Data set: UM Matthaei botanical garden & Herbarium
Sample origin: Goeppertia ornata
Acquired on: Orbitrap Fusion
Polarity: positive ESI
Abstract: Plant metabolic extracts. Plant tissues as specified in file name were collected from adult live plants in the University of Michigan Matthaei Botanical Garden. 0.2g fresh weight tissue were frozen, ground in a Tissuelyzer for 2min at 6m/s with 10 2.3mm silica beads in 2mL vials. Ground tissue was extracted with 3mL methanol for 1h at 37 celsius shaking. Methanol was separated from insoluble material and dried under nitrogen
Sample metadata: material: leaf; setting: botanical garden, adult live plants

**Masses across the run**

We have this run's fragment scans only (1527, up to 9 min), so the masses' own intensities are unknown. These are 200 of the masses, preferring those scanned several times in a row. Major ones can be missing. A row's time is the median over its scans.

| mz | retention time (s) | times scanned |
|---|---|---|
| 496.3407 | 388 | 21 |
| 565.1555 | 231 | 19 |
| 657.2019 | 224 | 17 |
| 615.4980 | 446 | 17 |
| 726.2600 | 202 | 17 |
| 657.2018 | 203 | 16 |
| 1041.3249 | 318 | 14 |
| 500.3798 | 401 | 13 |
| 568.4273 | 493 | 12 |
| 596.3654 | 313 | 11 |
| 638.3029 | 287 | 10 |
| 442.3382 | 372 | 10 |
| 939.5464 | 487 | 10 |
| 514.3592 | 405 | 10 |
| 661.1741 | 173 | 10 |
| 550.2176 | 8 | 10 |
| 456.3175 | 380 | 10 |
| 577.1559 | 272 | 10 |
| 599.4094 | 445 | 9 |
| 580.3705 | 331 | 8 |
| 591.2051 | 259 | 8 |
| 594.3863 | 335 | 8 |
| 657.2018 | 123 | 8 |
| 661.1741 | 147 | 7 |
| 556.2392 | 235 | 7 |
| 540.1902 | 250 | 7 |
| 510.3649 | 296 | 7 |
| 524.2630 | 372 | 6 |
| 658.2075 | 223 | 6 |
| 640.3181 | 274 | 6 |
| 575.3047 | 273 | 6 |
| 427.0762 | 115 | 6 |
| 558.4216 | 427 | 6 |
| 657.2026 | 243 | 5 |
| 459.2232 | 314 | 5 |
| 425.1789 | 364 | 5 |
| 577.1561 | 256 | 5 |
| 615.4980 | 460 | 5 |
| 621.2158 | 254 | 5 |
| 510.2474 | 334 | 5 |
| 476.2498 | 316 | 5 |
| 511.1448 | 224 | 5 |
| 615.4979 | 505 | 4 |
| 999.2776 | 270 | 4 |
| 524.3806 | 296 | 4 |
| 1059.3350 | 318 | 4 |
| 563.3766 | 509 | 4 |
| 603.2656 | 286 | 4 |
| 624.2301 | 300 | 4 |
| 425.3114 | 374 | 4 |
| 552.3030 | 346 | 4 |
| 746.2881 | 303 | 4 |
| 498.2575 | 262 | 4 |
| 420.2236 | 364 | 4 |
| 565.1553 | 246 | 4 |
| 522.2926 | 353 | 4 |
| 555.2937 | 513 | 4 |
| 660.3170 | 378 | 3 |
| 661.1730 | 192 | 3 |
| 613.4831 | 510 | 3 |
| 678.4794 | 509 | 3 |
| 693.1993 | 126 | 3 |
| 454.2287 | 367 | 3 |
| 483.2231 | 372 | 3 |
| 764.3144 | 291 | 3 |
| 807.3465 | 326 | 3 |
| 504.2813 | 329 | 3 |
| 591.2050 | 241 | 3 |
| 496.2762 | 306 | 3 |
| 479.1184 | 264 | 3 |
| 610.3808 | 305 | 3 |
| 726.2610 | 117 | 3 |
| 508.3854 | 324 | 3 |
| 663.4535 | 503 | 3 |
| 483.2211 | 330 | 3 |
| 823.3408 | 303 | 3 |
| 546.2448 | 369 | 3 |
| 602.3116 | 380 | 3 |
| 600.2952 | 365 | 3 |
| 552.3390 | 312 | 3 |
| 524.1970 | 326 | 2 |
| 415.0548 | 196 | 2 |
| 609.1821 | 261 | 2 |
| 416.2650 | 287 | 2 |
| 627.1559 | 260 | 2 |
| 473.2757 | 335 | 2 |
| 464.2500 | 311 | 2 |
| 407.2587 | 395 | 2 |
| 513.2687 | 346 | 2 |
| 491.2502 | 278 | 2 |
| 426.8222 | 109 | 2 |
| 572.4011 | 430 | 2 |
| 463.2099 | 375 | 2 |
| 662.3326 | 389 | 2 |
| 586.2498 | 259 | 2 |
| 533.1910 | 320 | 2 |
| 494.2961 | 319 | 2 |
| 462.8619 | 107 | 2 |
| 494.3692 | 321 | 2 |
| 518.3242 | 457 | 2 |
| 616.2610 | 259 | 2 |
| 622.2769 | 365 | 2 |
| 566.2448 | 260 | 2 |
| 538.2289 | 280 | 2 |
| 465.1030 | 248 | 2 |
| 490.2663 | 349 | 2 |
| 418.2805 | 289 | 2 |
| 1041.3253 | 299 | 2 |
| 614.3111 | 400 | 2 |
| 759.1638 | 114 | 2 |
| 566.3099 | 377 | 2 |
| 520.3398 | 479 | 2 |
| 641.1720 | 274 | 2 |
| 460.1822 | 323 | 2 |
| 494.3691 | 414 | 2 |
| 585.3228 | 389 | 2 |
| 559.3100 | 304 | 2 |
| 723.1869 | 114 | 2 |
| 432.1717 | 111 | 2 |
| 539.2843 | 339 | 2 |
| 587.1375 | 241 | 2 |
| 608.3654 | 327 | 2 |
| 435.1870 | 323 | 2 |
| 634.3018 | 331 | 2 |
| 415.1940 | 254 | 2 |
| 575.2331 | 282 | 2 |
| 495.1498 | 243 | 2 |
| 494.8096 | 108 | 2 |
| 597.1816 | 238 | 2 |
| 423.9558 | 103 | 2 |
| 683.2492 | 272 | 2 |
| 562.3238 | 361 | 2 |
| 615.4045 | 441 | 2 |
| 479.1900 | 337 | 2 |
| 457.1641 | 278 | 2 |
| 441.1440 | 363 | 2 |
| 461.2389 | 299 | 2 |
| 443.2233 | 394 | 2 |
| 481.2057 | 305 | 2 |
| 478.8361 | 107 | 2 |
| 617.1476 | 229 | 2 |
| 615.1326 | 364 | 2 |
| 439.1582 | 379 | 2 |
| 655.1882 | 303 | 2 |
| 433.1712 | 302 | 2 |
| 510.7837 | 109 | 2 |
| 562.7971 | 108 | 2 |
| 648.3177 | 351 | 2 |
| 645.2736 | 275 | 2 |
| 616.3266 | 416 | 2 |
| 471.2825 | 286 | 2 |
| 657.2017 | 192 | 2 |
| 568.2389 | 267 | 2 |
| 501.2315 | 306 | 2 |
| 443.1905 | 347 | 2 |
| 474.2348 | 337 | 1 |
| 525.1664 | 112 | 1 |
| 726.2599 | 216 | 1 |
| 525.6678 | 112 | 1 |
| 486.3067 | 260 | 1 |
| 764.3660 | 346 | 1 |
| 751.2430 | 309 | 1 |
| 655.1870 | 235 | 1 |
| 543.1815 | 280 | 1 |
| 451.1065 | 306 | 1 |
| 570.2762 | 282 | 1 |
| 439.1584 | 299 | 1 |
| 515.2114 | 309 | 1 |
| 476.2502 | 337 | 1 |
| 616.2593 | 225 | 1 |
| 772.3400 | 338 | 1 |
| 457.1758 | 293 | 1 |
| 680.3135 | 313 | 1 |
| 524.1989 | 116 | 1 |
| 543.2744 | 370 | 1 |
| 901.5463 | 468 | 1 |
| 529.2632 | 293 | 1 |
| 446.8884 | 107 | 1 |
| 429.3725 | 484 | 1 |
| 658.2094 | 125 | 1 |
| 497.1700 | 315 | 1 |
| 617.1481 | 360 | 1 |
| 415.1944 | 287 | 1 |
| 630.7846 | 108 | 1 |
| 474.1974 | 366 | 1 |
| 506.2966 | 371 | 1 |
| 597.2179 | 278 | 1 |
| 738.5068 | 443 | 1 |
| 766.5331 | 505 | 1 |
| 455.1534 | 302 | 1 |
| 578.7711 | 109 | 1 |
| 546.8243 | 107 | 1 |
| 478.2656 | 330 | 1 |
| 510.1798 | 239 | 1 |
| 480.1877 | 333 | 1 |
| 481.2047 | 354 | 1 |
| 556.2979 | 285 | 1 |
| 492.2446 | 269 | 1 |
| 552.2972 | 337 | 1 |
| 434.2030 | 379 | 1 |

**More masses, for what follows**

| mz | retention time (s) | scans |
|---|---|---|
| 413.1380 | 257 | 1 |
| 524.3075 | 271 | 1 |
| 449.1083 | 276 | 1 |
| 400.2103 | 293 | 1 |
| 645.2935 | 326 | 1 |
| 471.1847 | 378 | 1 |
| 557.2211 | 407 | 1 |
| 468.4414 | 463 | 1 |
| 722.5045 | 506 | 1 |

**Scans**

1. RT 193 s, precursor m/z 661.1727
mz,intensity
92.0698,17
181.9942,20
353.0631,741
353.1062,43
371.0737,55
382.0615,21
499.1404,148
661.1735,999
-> Likely tricin 7-O-neohesperidoside, COc1cc(-c2cc(=O)c3c(O)cc(OC4OC(CO)C(O)C(O)C4OC4OC(C)C(O)C(O)C4O)cc3o2)cc(OC)c1O or a close isomer (C29H34O16, [M+Na]+).
Candidates for C29H34O16 [M+Na]+, with the chance of each:
- tricin 7-O-neohesperidoside, COc1cc(-c2cc(=O)c3c(O)cc(OC4OC(CO)C(O)C(O)C4OC4OC(C)C(O)C(O)C4O)cc3o2)cc(OC)c1O 0.07
- Tricin 7-rutinoside, COc1cc(-c2cc(=O)c3c(O)cc(OC4OC(COC5OC(C)C(O)C(O)C5O)C(O)C(O)C4O)cc3o2)cc(OC)c1O 0.03
- other 0.90
Annotated peaks:
- 353.0631 C17H14NaO7+
- 353.1062 C11H22NaO11+
- 371.0737 C17H16NaO8+
- 661.1735 precursor

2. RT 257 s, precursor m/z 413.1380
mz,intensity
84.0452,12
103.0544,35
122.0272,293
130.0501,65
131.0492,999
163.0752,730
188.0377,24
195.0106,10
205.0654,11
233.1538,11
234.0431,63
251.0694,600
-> C18H24N2O7S, [M+H]+, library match (level 2). SMILES COc1cc(C=CCNC(CCC(=O)NC(CS)C(=O)O)C(=O)O)ccc1O.
Annotated peaks:
- 84.0452 C4H6NO+
- 103.0544 C8H7+
- 122.0272 C3H8NO2S+
- 130.0501 C5H8NO3+
- 131.0492 C9H7O+
- 163.0752 C10H11O2+ (*CC=Cc1ccc(O)c(OC)c1)
- 188.0377 C7H10NO3S+
- 234.0431 C8H12NO5S+ (*C(CCC(=O)NC(CS)C(=O)O)C(=O)O)
- 251.0694 C8H15N2O5S+ (*NC(CCC(=O)NC(CS)C(=O)O)C(=O)O)

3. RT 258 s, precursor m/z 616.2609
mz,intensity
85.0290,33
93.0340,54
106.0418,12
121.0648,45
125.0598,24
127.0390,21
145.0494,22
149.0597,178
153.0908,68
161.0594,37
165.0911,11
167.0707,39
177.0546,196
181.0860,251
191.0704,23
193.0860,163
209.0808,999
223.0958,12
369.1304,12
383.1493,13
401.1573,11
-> [M+NH4]+ of C28H38O14; a weak lead is COc1cc(C=CCO)cc(OC)c1OC(CO)C(O)c1cc(OC)c(OC2OC(CO)C(O)C(O)C2O)c(OC)c1 or something close to it. Likely class: Lignan glycosides.
Candidates for C28H38O14 [M+NH4]+, with the chance of each:
- COc1cc(C=CCO)cc(OC)c1OC(CO)C(O)c1cc(OC)c(OC2OC(CO)C(O)C(O)C2O)c(OC)c1 0.11
- COc1cc(C(O)C(COC2OC(CO)C(O)C(O)C2O)Oc2c(OC)cc(C=CCO)cc2OC)cc(OC)c1O 0.09
- COc1cc(C(O)C(CO)Oc2c(OC)cc(C=CCOC3OC(CO)C(O)C(O)C3O)cc2OC)cc(OC)c1O 0.04
- COc1cc(C(O)C(COC2C(O)OC(CO)C(O)C2O)Oc2c(OC)cc(C=CCO)cc2OC)cc(OC)c1O 0.03
- other 0.73
Annotated peaks:
- 93.0340 C6H5O+
- 121.0648 C8H9O+
- 149.0597 C9H9O2+
- 153.0908 C9H13O2+
- 177.0546 C10H9O3+
- 181.0860 C10H13O3+
- 193.0860 C11H13O3+
- 209.0808 C11H13O4+

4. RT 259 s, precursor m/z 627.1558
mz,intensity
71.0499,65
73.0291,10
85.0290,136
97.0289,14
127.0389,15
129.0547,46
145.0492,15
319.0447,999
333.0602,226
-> myricetin-3-rutinoside, CC1OC(OCC2OC(Oc3c(-c4cc(O)c(O)c(O)c4)oc4cc(O)cc(O)c4c3=O)C(O)C(O)C2O)C(O)C(O)C1O or a close isomer (C27H30O17, [M+H]+).
Annotated peaks:
- 71.0499 C4H7O+
- 85.0290 C4H5O2+
- 129.0547 C6H9O3+
- 319.0447 C15H11O8+
- 333.0602 C16H13O8+

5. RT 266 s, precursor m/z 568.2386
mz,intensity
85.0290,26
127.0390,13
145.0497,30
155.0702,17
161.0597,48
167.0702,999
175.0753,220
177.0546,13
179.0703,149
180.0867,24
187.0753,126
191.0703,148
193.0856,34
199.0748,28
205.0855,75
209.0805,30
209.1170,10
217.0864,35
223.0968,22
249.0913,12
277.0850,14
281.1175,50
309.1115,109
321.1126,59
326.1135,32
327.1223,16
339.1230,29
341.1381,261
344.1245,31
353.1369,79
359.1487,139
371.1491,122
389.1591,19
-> [M+NH4]+ of C27H34O12; a weak lead is Scorzonoside, COc1cc(C2Oc3c(OC)cc(C=CCO)cc3C2CO)cc(OC)c1OC1OC(CO)C(O)C(O)C1O or something close to it.
Candidates for C27H34O12 [M+NH4]+, with the chance of each:
- Scorzonoside, COc1cc(C2Oc3c(OC)cc(C=CCO)cc3C2CO)cc(OC)c1OC1OC(CO)C(O)C(O)C1O 0.13
- COc1cc(C2Oc3c(OC)cc(C=CCO)cc3C2COC2OC(CO)C(O)C(O)C2O)cc(OC)c1O 0.04
- other 0.83
Annotated peaks:
- 161.0597 C10H9O2+
- 167.0702 C9H11O3+
- 175.0753 C11H11O2+
- 179.0703 C10H11O3+
- 187.0753 C12H11O2+
- 191.0703 C11H11O3+
- 205.0855 C12H13O3+
- 281.1175 C18H17O3+
- 341.1381 C20H21O5+
- 359.1487 C20H23O6+
- 371.1491 C21H23O6+

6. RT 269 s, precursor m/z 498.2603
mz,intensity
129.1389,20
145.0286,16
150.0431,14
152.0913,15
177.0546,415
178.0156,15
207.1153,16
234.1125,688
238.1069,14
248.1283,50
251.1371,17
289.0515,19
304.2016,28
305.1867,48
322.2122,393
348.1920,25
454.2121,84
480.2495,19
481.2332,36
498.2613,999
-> Level 3: C27H35N3O6 | [M+H]+ | Di-feruloyl-spermidine or isomer | COc1cc(C=CC(=O)NCCCCNCCCNC(=O)C=Cc2ccc(O)c(OC)c2)ccc1O.
Annotated peaks:
- 145.0286 C9H5O2+
- 177.0546 C10H9O3+
- 234.1125 C13H16NO3+
- 305.1867 C17H25N2O3+
- 322.2122 C17H28N3O3+
- 498.2613 precursor

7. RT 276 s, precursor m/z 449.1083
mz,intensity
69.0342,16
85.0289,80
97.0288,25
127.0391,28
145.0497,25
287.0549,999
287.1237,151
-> C21H20O11, seen as [M+H]+. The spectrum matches Kaempferol-3-O-glucoside, O=c1c(OC2OC(CO)C(O)C(O)C2O)c(-c2ccc(O)cc2)oc2cc(O)cc(O)c12 (MSI level 2). Could also be Kaempferol-4'-glucoside (O=c1c(O)c(-c2ccc(OC3OC(CO)C(O)C(O)C3O)cc2)oc2cc(O)cc(O)c12).
Annotated peaks:
- 69.0342 C4H5O+
- 85.0289 C4H5O2+
- 97.0288 C5H5O2+
- 127.0391 C6H7O3+
- 145.0497 C6H9O4+
- 287.0549 C15H11O6+

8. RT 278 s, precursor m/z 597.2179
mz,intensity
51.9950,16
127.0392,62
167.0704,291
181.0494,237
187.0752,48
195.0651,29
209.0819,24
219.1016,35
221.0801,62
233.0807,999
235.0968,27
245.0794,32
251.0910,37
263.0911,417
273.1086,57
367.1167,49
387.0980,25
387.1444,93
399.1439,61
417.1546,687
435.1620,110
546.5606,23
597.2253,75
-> [M+H]+ of C28H36O14; a weak lead is COc1cc(C(=O)C2COC(c3cc(OC)c(OC4OC(CO)C(O)C(O)C4O)c(OC)c3)C2CO)cc(OC)c1O or something close to it.
Annotated peaks:
- 127.0392 C6H7O3+
- 167.0704 C9H11O3+
- 181.0494 C9H9O4+
- 187.0752 C12H11O2+
- 233.0807 C13H13O4+
- 263.0911 C14H15O5+
- 387.1444 C21H23O7+
- 399.1439 C22H23O7+
- 417.1546 C22H25O8+
- 597.2253 precursor

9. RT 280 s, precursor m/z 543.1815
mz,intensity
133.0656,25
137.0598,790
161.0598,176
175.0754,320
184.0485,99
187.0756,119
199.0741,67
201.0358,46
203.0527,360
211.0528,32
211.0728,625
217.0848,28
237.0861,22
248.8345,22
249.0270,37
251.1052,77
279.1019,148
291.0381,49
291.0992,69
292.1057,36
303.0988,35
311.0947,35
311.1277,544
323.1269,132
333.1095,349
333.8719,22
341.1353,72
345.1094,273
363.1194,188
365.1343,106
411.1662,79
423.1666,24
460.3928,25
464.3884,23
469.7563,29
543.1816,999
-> [M+Na]+ of C26H32O11; a weak lead is COc1cc(C2Oc3c(OC)cc(C=CCOC4OC(CO)C(O)C(O)C4O)cc3C2CO)ccc1O or something close to it.
Candidates for C26H32O11 [M+Na]+, with the chance of each:
- COc1cc(C2Oc3c(OC)cc(C=CCOC4OC(CO)C(O)C(O)C4O)cc3C2CO)ccc1O 0.35
- Dehydrodiconiferyl alcohol 4-O-beta-D-glucopyranoside, COc1cc(C2Oc3c(OC)cc(C=CCO)cc3C2CO)ccc1OC1OC(CO)C(O)C(O)C1O 0.08
- other 0.57
Annotated peaks:
- 137.0598 C8H9O2+
- 161.0598 C10H9O2+
- 175.0754 C11H11O2+
- 187.0756 C12H11O2+
- 199.0741 C11H12NaO2+
- 203.0527 C6H12NaO6+
- 211.0728 C12H12NaO2+
- 251.1052 C15H16NaO2+
- 279.1019 C18H15O3+
- 291.0992 C17H16NaO3+
- 303.0988 C18H16NaO3+
- 311.0947 C9H20NaO10+
- 311.1277 C19H19O4+
- 323.1269 C18H20NaO4+
- 333.1095 C19H18NaO4+
- 341.1353 C18H22NaO5+
- 345.1094 C20H18NaO4+
- 411.1662 C20H27O9+
- 543.1816 precursor

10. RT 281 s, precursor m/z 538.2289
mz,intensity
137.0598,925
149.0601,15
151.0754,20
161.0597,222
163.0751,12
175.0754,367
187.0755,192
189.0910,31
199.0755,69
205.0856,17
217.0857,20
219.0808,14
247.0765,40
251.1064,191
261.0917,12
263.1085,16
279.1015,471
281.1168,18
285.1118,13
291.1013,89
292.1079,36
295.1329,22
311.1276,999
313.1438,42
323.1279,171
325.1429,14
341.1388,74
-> Level 3: C26H32O11 | [M+NH4]+ | Dehydrodiconiferyl alcohol 4-O-beta-D-glucopyranoside or isomer | OCC1OC(Oc2ccc(C3Oc4c(OC)cc(C=CCO)cc4C3CO)cc2OC)C(O)C(O)C1O.
Annotated peaks:
- 137.0598 C8H9O2+
- 149.0601 C9H9O2+
- 161.0597 C10H9O2+
- 175.0754 C11H11O2+
- 187.0755 C12H11O2+
- 199.0755 C13H11O2+
- 205.0856 C12H13O3+
- 217.0857 C13H13O3+
- 219.0808 C16H11O+
- 247.0765 C17H11O2+
- 251.1064 C17H15O2+
- 261.0917 C18H13O2+
- 279.1015 C18H15O3+
- 291.1013 C19H15O3+
- 311.1276 C19H19O4+
- 341.1388 C20H21O5+

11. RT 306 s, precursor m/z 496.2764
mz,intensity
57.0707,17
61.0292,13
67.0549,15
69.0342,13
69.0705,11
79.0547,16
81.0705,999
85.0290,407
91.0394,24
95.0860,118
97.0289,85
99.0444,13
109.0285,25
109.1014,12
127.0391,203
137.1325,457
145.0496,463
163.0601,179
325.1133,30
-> [M+NH4]+ of C22H38O11; a weak lead is Jasminoside N, CC(C)=CCCC(C)=CCOC1OC(COC2OC(CO)C(O)C(O)C2O)C(O)C(O)C1O or something close to it.
Candidates for C22H38O11 [M+NH4]+, with the chance of each:
- Jasminoside N, CC(C)=CCCC(C)=CCOC1OC(COC2OC(CO)C(O)C(O)C2O)C(O)C(O)C1O 0.12
- C=CC(C)(CCC=C(C)C)OC1OC(CO)C(OC2OC(CO)C(O)C(O)C2O)C(O)C1O 0.09
- CC(C)=CCCC(C)=CCOC1OC(CO)C(OC2OC(CO)C(O)C(O)C2O)C(O)C1O 0.06
- C=CC(C)(CCC=C(C)C)OC1OC(COC2OC(CO)C(O)C(O)C2O)C(O)C(O)C1O (in silico) 0.03
- other 0.70
Annotated peaks:
- 81.0705 C6H9+
- 85.0290 C4H5O2+
- 95.0860 C7H11+
- 97.0289 C5H5O2+
- 127.0391 C6H7O3+
- 137.1325 C10H17+
- 145.0496 C6H9O4+
- 163.0601 C6H11O5+

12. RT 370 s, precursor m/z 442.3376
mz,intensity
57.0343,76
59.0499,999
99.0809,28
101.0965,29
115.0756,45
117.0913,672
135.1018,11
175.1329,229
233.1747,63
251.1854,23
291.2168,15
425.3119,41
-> Likely PPG (7), CC(O)COC(C)COC(C)COC(C)COC(C)COC(C)COC(C)CO (C21H44O8, [M+NH4]+).
Candidates for C21H44O8 [M+NH4]+, with the chance of each:
- PPG (7), CC(O)COC(C)COC(C)COC(C)COC(C)COC(C)COC(C)CO 0.86
- CC(O)COCC(C)OCC(C)OCC(C)OCC(C)OCC(C)OCC(C)O 0.03
- other 0.11
Annotated peaks:
- 57.0343 C3H5O+
- 59.0499 C3H7O+
- 115.0756 C6H11O2+
- 117.0913 C6H13O2+
- 175.1329 C9H19O3+
- 233.1747 C12H25O4+
- 425.3119 C21H45O8+

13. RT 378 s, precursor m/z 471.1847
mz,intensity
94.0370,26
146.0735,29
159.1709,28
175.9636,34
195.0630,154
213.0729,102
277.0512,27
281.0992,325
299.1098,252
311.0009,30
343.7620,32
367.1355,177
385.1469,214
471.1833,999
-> Likely CC(O)CC(=O)OC(C)CC(=O)OC(C)CC(=O)OC(C)CC(=O)OC(C)CC(=O)O (C20H32O11, [M+Na]+).
Candidates for C20H32O11 [M+Na]+, with the chance of each:
- CC(O)CC(=O)OC(C)CC(=O)OC(C)CC(=O)OC(C)CC(=O)OC(C)CC(=O)O 0.77
- other 0.23
Annotated peaks:
- 195.0630 C8H12NaO4+
- 213.0729 C8H14NaO5+
- 281.0992 C12H18NaO6+
- 299.1098 C12H20NaO7+
- 385.1469 C16H26NaO9+
- 471.1833 precursor

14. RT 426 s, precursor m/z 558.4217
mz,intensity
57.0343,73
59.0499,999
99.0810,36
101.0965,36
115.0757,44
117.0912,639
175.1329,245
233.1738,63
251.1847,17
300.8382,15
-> PPG (9), CC(O)COC(C)COC(C)COC(C)COC(C)COC(C)COC(C)COC(C)COC(C)CO; C27H56O10, [M+NH4]+. No standard was run. Likely class: Organooxygen compounds.
Candidates for C27H56O10 [M+NH4]+, with the chance of each:
- PPG (9), CC(O)COC(C)COC(C)COC(C)COC(C)COC(C)COC(C)COC(C)COC(C)CO 0.97
- other 0.03
Annotated peaks:
- 57.0343 C3H5O+
- 59.0499 C3H7O+
- 115.0757 C6H11O2+
- 117.0912 C6H13O2+
- 175.1329 C9H19O3+

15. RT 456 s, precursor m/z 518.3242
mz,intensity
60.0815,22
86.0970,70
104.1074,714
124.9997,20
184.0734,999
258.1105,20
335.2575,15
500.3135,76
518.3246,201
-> Level 3: LPC 18:3 | C26H48NO7P | [M+H]+.
Annotated peaks:
- 86.0970 C5H12N+
- 104.1074 C5H14NO+
- 184.0734 C5H15NO4P+
- 500.3135 C26H47NO6P+
- 518.3246 precursor

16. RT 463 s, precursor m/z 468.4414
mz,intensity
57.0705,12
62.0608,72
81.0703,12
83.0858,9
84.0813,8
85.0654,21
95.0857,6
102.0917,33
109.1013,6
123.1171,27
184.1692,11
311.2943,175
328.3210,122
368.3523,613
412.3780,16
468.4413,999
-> Likely CCCCCCCCCCCCCCCCCC(=O)OCCN1C(C)(C)CC(O)CC1(C)C or a close isomer (C29H57NO3, [M+H]+).
Annotated peaks:
- 62.0608 C2H8NO+
- 102.0917 C5H12NO+
- 123.1171 C9H15+
- 311.2943 C20H39O2+
- 328.3210 C20H42NO2+
- 368.3523 C23H46NO2+
- 468.4413 precursor

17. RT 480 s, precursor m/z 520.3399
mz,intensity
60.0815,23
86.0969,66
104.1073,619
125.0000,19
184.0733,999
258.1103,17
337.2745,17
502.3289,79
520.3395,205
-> Level 3: LPC 18:2 | C26H50NO7P | [M+H]+.
Annotated peaks:
- 86.0969 C5H12N+
- 104.1073 C5H14NO+
- 184.0733 C5H15NO4P+
- 502.3289 C26H49NO6P+
- 520.3395 precursor

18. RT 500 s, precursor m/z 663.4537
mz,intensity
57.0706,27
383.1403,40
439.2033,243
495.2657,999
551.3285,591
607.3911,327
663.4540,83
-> Putatively Tris(2,4-di-tert-butylphenyl)phosphate (C42H63O4P, [M+H]+): CC(C)(C)c1ccc(OP(=O)(Oc2ccc(C(C)(C)C)cc2C(C)(C)C)Oc2ccc(C(C)(C)C)cc2C(C)(C)C)c(C(C)(C)C)c1.
Annotated peaks:
- 383.1403 C22H24O4P+
- 439.2033 C26H32O4P+
- 495.2657 C30H40O4P+
- 551.3285 C34H48O4P+
- 607.3911 C38H56O4P+
- 663.4540 precursor

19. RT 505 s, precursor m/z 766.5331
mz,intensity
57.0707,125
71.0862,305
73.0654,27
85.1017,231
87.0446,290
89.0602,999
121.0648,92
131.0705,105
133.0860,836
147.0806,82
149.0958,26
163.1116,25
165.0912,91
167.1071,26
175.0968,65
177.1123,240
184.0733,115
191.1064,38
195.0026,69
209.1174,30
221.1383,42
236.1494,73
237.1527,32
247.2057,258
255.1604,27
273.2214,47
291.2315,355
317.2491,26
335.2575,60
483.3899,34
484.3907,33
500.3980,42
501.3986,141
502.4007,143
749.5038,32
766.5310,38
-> [M+NH4]+ of C39H72O13; a weak lead is CCCCCCCCCc1ccc(OCCOCCOCCOCCOCCOCCOCCOCCOCCOCCOCCOCCO)cc1 or something close to it.
Candidates for C39H72O13 [M+NH4]+, with the chance of each:
- CCCCCCCCCc1ccc(OCCOCCOCCOCCOCCOCCOCCOCCOCCOCCOCCOCCO)cc1 0.33
- CCCCCCC(C)(C)c1ccc(OCCOCCOCCOCCOCCOCCOCCOCCOCCOCCOCCOCCO)cc1 0.04
- other 0.63
Annotated peaks:
- 57.0707 C4H9+
- 71.0862 C5H11+
- 85.1017 C6H13+
- 87.0446 C4H7O2+
- 89.0602 C4H9O2+
- 121.0648 C8H9O+
- 131.0705 C6H11O3+
- 133.0860 C6H13O3+
- 147.0806 C10H11O+
- 165.0912 C10H13O2+
- 175.0968 C8H15O4+
- 177.1123 C8H17O4+
- 221.1383 C10H21O5+
- 236.1494 C10H22NO5+
- 247.2057 C17H27O+
- 273.2214 C19H29O+
- 291.2315 C19H31O2+
- 335.2575 C21H35O3+
- 766.5310 precursor

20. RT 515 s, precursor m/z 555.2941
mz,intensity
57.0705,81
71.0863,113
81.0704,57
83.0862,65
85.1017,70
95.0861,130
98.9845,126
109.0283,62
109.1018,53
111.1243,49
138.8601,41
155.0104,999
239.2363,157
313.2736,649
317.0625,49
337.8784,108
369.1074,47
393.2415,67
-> Likely the lipid LPI 16:0 (C25H49O12P, [M+H-H2O]+).
Annotated peaks:
- 57.0705 C4H9+
- 71.0863 C5H11+
- 81.0704 C6H9+
- 83.0862 C6H11+
- 85.1017 C6H13+
- 95.0861 C7H11+
- 98.9845 H4O4P+
- 109.0283 C6H5O2+
- 109.1018 C8H13+
- 155.0104 C3H8O5P+
- 313.2736 C19H37O3+
- 393.2415 C19H38O6P+

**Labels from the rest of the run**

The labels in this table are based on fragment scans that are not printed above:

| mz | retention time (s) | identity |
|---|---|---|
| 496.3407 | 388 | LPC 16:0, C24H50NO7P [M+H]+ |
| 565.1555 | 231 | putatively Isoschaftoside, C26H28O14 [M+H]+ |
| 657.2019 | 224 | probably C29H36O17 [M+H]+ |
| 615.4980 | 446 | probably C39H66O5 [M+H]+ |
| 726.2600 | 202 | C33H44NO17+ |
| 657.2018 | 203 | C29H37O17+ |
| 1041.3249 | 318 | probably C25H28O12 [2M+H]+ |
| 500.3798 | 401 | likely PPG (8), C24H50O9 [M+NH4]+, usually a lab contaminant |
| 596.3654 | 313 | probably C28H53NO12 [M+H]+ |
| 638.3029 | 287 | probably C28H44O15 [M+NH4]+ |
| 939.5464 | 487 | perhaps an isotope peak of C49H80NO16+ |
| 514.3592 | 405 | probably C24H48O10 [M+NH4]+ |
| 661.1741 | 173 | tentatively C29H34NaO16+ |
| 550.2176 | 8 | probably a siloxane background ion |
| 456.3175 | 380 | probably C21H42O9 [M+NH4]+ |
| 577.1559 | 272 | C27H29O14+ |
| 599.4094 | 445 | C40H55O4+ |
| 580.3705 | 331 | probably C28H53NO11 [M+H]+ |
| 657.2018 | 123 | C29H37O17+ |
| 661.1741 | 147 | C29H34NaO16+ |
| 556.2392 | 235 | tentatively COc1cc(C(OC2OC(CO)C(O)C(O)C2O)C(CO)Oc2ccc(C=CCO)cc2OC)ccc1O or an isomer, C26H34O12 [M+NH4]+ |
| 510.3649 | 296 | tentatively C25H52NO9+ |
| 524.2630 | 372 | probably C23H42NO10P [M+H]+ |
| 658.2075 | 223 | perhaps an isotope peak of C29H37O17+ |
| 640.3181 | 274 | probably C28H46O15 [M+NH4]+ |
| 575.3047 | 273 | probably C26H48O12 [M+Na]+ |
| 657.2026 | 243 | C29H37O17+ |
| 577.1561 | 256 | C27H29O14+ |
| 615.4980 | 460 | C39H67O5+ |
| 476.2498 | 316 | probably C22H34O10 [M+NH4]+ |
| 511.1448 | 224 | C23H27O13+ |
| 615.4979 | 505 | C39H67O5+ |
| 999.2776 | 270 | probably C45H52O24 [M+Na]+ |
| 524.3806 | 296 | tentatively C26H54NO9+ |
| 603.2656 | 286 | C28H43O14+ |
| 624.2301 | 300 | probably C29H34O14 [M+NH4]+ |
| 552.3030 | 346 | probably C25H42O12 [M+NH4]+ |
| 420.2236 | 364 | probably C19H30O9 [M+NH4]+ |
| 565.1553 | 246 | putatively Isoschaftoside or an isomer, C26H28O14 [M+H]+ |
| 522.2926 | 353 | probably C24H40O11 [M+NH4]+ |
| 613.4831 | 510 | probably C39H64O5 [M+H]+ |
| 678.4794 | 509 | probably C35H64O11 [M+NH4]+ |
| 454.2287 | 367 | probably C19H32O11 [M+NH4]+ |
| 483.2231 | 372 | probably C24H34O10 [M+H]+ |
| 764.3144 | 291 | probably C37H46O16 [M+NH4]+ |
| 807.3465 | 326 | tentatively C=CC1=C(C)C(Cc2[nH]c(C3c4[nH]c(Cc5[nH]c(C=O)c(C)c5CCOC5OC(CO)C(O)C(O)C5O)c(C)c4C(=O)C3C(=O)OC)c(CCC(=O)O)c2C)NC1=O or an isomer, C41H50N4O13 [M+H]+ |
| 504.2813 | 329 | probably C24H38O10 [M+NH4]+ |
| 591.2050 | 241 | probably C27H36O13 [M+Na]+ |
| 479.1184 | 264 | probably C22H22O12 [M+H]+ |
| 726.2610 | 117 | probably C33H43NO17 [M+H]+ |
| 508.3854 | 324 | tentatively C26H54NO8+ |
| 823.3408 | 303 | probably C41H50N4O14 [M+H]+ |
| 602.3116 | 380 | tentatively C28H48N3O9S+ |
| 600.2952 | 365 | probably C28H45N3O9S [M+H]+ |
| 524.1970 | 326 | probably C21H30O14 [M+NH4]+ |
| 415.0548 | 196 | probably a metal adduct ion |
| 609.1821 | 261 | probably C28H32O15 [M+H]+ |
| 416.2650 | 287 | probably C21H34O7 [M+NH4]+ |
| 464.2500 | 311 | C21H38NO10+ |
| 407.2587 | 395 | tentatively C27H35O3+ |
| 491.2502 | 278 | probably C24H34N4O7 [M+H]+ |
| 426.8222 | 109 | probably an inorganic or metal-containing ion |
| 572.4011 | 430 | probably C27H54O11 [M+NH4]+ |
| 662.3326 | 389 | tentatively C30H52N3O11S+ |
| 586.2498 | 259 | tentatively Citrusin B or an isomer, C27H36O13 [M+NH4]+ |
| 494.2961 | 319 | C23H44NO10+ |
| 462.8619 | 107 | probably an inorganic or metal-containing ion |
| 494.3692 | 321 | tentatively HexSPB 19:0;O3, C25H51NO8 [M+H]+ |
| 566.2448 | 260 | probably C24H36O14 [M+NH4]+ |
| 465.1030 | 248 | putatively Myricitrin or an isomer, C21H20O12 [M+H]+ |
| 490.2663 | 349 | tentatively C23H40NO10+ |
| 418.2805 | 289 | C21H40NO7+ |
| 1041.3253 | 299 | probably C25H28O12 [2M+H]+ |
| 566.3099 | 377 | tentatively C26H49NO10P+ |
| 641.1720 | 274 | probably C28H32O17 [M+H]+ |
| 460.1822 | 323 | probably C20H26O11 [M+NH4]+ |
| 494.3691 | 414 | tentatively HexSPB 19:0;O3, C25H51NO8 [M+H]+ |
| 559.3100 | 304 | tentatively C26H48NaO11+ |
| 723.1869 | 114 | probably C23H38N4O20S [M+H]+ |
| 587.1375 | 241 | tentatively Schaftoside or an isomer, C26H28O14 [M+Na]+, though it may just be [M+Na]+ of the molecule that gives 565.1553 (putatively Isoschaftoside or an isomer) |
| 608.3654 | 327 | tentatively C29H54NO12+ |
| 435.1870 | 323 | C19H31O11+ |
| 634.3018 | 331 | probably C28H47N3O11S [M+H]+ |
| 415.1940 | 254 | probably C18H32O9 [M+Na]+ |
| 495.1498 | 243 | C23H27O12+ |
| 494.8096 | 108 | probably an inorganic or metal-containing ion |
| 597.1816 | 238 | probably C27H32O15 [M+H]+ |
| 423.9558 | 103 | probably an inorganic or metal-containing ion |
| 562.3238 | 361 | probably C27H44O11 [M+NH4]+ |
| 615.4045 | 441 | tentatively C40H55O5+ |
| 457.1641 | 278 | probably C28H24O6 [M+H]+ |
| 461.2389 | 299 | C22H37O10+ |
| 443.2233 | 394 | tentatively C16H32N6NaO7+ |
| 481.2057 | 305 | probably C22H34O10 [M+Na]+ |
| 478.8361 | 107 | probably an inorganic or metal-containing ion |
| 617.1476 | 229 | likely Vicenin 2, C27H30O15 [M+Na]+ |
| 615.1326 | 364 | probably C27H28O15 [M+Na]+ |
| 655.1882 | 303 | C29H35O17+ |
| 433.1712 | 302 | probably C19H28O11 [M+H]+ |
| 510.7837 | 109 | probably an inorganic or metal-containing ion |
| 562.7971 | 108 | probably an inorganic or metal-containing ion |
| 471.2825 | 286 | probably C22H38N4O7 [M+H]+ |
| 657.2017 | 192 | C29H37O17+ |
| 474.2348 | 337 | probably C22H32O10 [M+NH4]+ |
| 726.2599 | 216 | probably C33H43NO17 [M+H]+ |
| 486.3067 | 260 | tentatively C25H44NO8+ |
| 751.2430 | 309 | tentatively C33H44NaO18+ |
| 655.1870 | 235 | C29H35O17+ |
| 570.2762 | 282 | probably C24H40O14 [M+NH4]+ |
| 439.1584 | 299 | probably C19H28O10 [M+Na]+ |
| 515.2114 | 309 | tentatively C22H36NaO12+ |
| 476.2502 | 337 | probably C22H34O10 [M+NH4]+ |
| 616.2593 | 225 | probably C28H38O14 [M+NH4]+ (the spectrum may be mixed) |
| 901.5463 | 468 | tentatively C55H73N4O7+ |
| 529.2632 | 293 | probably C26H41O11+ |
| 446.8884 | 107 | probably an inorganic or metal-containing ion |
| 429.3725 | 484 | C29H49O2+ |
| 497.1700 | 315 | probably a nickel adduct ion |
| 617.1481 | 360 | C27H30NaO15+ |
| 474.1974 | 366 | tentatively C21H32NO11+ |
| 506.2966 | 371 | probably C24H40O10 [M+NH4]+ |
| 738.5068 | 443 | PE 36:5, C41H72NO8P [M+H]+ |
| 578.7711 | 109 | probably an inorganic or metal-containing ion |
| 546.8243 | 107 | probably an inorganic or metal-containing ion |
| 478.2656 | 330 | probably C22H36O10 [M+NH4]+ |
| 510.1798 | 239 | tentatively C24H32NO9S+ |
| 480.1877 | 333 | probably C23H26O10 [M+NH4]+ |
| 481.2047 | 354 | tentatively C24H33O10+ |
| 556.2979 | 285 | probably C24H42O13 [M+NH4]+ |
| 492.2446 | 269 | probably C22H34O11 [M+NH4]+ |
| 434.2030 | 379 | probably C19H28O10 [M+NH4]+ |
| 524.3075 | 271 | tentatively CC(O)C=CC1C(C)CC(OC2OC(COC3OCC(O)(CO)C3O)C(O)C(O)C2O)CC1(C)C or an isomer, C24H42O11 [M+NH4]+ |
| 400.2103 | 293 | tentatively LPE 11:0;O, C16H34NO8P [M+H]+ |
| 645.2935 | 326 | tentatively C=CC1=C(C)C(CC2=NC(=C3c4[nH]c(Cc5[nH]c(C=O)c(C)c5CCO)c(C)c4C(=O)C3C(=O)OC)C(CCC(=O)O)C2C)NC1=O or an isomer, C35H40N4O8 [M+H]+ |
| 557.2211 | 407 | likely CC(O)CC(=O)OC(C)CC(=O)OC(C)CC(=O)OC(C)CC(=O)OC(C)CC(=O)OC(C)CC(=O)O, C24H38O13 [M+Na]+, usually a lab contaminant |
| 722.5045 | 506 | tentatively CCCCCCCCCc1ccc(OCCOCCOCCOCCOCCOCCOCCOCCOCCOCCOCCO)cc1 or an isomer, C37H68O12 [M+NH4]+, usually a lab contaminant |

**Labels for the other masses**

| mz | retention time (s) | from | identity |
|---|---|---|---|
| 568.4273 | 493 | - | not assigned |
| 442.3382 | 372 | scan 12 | likely PPG (7), C21H44O8 [M+NH4]+, usually a lab contaminant |
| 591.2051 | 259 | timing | probably [M+Na]+ of the molecule that gives 586.2498 (tentatively Citrusin B or an isomer) |
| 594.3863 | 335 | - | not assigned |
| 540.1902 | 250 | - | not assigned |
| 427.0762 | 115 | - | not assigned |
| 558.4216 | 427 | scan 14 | PPG (9), C27H56O10 [M+NH4]+, usually a lab contaminant |
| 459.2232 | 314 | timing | probably [M+H]+ of the molecule that gives 476.2498 (C22H34O10) |
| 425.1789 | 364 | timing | probably [M+Na]+ of the molecule that gives 420.2236 (C19H30O9) |
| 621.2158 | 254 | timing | probably [M+Na]+ of the molecule that gives 616.2610 (C28H38O14) |
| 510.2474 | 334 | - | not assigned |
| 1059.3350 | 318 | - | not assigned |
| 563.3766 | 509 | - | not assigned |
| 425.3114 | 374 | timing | probably [M+H]+ of the molecule that gives 442.3382 (likely PPG (7)), usually a lab contaminant |
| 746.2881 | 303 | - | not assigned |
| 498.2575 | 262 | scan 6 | tentatively Di-feruloyl-spermidine or an isomer, C27H35N3O6 [M+H]+ |
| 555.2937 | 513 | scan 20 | likely LPI 16:0, C25H49O12P [M+H-H2O]+ |
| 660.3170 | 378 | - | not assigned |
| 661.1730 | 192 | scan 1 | likely tricin 7-O-neohesperidoside or an isomer, C29H34O16 [M+Na]+ |
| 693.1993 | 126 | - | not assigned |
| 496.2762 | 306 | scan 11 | tentatively Jasminoside N or an isomer, C22H38O11 [M+NH4]+ |
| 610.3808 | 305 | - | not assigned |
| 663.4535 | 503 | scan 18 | putatively Tris(2,4-di-tert-butylphenyl)phosphate, C42H63O4P [M+H]+, usually a lab contaminant |
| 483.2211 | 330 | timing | probably [M+Na]+ of the molecule that gives 478.2656 (C22H36O10) |
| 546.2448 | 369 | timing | probably [M+Na]+ of the molecule that gives 524.2630 (C23H42NO10P) |
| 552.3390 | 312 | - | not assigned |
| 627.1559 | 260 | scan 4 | myricetin-3-rutinoside or an isomer, C27H30O17 [M+H]+ |
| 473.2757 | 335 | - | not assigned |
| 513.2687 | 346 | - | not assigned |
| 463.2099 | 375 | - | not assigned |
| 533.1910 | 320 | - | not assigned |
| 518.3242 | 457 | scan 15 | LPC 18:3, C26H48NO7P [M+H]+ |
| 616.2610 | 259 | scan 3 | tentatively COc1cc(C=CCO)cc(OC)c1OC(CO)C(O)c1cc(OC)c(OC2OC(CO)C(O)C(O)C2O)c(OC)c1 or an isomer, C28H38O14 [M+NH4]+ |
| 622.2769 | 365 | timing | probably [M+Na]+ of the molecule that gives 600.2952 (C28H45N3O9S) |
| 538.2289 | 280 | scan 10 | tentatively Dehydrodiconiferyl alcohol 4-O-beta-D-glucopyranoside or an isomer, C26H32O11 [M+NH4]+ |
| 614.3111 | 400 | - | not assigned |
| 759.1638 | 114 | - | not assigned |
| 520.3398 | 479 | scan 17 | LPC 18:2, C26H50NO7P [M+H]+ |
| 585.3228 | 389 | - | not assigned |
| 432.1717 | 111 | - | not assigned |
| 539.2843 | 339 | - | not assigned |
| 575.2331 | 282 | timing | probably [M+Na]+ of the molecule that gives 570.2762 (C24H40O14) |
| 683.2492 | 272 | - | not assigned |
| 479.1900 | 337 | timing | probably [M+Na]+ of the molecule that gives 474.2348 (C22H32O10) |
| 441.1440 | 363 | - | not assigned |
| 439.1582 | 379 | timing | probably [M+Na]+ of the molecule that gives 434.2030 (C19H28O10) |
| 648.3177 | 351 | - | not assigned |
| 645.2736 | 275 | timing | probably [M+Na]+ of the molecule that gives 640.3181 (C28H46O15) |
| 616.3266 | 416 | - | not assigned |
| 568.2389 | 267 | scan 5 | tentatively Scorzonoside or an isomer, C27H34O12 [M+NH4]+ |
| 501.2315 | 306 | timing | probably [M+Na]+ of the molecule that gives 496.2762 (tentatively Jasminoside N or an isomer) |
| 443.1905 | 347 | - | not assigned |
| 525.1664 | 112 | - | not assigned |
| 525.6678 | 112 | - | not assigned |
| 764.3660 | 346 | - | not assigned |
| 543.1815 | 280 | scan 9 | tentatively COc1cc(C2Oc3c(OC)cc(C=CCOC4OC(CO)C(O)C(O)C4O)cc3C2CO)ccc1O or an isomer, C26H32O11 [M+Na]+ |
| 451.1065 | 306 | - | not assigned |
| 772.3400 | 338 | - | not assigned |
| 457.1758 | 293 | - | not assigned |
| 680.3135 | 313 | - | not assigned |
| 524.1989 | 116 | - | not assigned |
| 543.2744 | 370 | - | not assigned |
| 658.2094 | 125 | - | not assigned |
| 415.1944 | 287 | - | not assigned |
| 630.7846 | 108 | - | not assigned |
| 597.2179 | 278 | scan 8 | tentatively COc1cc(C(=O)C2COC(c3cc(OC)c(OC4OC(CO)C(O)C(O)C4O)c(OC)c3)C2CO)cc(OC)c1O or an isomer, C28H36O14 [M+H]+ |
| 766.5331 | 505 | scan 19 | tentatively CCCCCCCCCc1ccc(OCCOCCOCCOCCOCCOCCOCCOCCOCCOCCOCCOCCO)cc1 or an isomer, C39H72O13 [M+NH4]+, usually a lab contaminant |
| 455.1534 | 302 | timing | probably [M+Na]+ of the molecule that gives 433.1712 (C19H28O11) |
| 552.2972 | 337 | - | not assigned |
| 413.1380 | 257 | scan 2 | putatively COc1cc(C=CCNC(CCC(=O)NC(CS)C(=O)O)C(=O)O)ccc1O, C18H24N2O7S [M+H]+ |
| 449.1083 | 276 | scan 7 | putatively Kaempferol-3-O-glucoside or an isomer, C21H20O11 [M+H]+ |
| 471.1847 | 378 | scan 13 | likely CC(O)CC(=O)OC(C)CC(=O)OC(C)CC(=O)OC(C)CC(=O)OC(C)CC(=O)O, C20H32O11 [M+Na]+ |
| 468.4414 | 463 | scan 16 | likely CCCCCCCCCCCCCCCCCC(=O)OCCN1C(C)(C)CC(O)CC1(C)C or an isomer, C29H57NO3 [M+H]+, usually a lab contaminant |

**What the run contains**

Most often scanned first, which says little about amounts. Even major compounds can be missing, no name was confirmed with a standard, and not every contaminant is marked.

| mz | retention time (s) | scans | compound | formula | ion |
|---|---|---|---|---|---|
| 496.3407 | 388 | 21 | LPC 16:0 | C24H50NO7P | [M+H]+ |
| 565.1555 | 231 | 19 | putatively Isoschaftoside | C26H28O14 | [M+H]+ |
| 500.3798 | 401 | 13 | likely PPG (8), usually a lab contaminant | C24H50O9 | [M+NH4]+ |
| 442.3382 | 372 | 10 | likely PPG (7), usually a lab contaminant | C21H44O8 | [M+NH4]+ |
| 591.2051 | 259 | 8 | tentatively Citrusin B or an isomer | C27H36O13 | probably [M+Na]+ |
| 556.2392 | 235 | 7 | tentatively COc1cc(C(OC2OC(CO)C(O)C(O)C2O)C(CO)Oc2ccc(C=CCO)cc2OC)ccc1O or an isomer | C26H34O12 | [M+NH4]+ |
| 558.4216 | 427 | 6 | PPG (9), usually a lab contaminant | C27H56O10 | [M+NH4]+ |
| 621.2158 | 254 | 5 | tentatively COc1cc(C=CCO)cc(OC)c1OC(CO)C(O)c1cc(OC)c(OC2OC(CO)C(O)C(O)C2O)c(OC)c1 or an isomer | C28H38O14 | probably [M+Na]+ |
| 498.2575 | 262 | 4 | tentatively Di-feruloyl-spermidine or an isomer | C27H35N3O6 | [M+H]+ |
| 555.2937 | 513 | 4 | likely LPI 16:0 | C25H49O12P | [M+H-H2O]+ |
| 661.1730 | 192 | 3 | likely tricin 7-O-neohesperidoside or an isomer | C29H34O16 | [M+Na]+ |
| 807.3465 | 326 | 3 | tentatively C=CC1=C(C)C(Cc2[nH]c(C3c4[nH]c(Cc5[nH]c(C=O)c(C)c5CCOC5OC(CO)C(O)C(O)C5O)c(C)c4C(=O)C3C(=O)OC)c(CCC(=O)O)c2C)NC1=O or an isomer | C41H50N4O13 | [M+H]+ |
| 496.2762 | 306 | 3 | tentatively Jasminoside N or an isomer | C22H38O11 | [M+NH4]+ |
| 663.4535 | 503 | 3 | putatively Tris(2,4-di-tert-butylphenyl)phosphate, usually a lab contaminant | C42H63O4P | [M+H]+ |
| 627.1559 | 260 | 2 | myricetin-3-rutinoside or an isomer | C27H30O17 | [M+H]+ |
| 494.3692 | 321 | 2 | tentatively HexSPB 19:0;O3 | C25H51NO8 | [M+H]+ |
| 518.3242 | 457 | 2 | LPC 18:3 | C26H48NO7P | [M+H]+ |
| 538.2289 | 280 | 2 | tentatively Dehydrodiconiferyl alcohol 4-O-beta-D-glucopyranoside or an isomer | C26H32O11 | [M+NH4]+ |
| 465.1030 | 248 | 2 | putatively Myricitrin or an isomer | C21H20O12 | [M+H]+ |
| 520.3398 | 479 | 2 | LPC 18:2 | C26H50NO7P | [M+H]+ |
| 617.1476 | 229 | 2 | likely Vicenin 2 | C27H30O15 | [M+Na]+ |
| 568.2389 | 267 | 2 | tentatively Scorzonoside or an isomer | C27H34O12 | [M+NH4]+ |
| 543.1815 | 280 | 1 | tentatively COc1cc(C2Oc3c(OC)cc(C=CCOC4OC(CO)C(O)C(O)C4O)cc3C2CO)ccc1O or an isomer | C26H32O11 | [M+Na]+ |
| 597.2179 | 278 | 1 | tentatively COc1cc(C(=O)C2COC(c3cc(OC)c(OC4OC(CO)C(O)C(O)C4O)c(OC)c3)C2CO)cc(OC)c1O or an isomer | C28H36O14 | [M+H]+ |
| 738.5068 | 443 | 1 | PE 36:5 | C41H72NO8P | [M+H]+ |
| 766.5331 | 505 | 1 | tentatively CCCCCCCCCc1ccc(OCCOCCOCCOCCOCCOCCOCCOCCOCCOCCOCCOCCO)cc1 or an isomer, usually a lab contaminant | C39H72O13 | [M+NH4]+ |
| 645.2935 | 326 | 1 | tentatively C=CC1=C(C)C(CC2=NC(=C3c4[nH]c(Cc5[nH]c(C=O)c(C)c5CCO)c(C)c4C(=O)C3C(=O)OC)C(CCC(=O)O)C2C)NC1=O or an isomer | C35H40N4O8 | [M+H]+ |
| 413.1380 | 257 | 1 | putatively COc1cc(C=CCNC(CCC(=O)NC(CS)C(=O)O)C(=O)O)ccc1O | C18H24N2O7S | [M+H]+ |
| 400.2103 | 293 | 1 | tentatively LPE 11:0;O | C16H34NO8P | [M+H]+ |
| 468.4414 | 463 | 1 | likely CCCCCCCCCCCCCCCCCC(=O)OCCN1C(C)(C)CC(O)CC1(C)C or an isomer, usually a lab contaminant | C29H57NO3 | [M+H]+ |
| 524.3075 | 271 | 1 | tentatively CC(O)C=CC1C(C)CC(OC2OC(COC3OCC(O)(CO)C3O)C(O)C(O)C2O)CC1(C)C or an isomer | C24H42O11 | [M+NH4]+ |
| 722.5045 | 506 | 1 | tentatively CCCCCCCCCc1ccc(OCCOCCOCCOCCOCCOCCOCCOCCOCCOCCOCCO)cc1 or an isomer, usually a lab contaminant | C37H68O12 | [M+NH4]+ |
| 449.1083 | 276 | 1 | putatively Kaempferol-3-O-glucoside or an isomer | C21H20O11 | [M+H]+ |
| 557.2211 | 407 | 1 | likely CC(O)CC(=O)OC(C)CC(=O)OC(C)CC(=O)OC(C)CC(=O)OC(C)CC(=O)OC(C)CC(=O)O, usually a lab contaminant | C24H38O13 | [M+Na]+ |
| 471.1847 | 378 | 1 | likely CC(O)CC(=O)OC(C)CC(=O)OC(C)CC(=O)OC(C)CC(=O)OC(C)CC(=O)O | C20H32O11 | [M+Na]+ |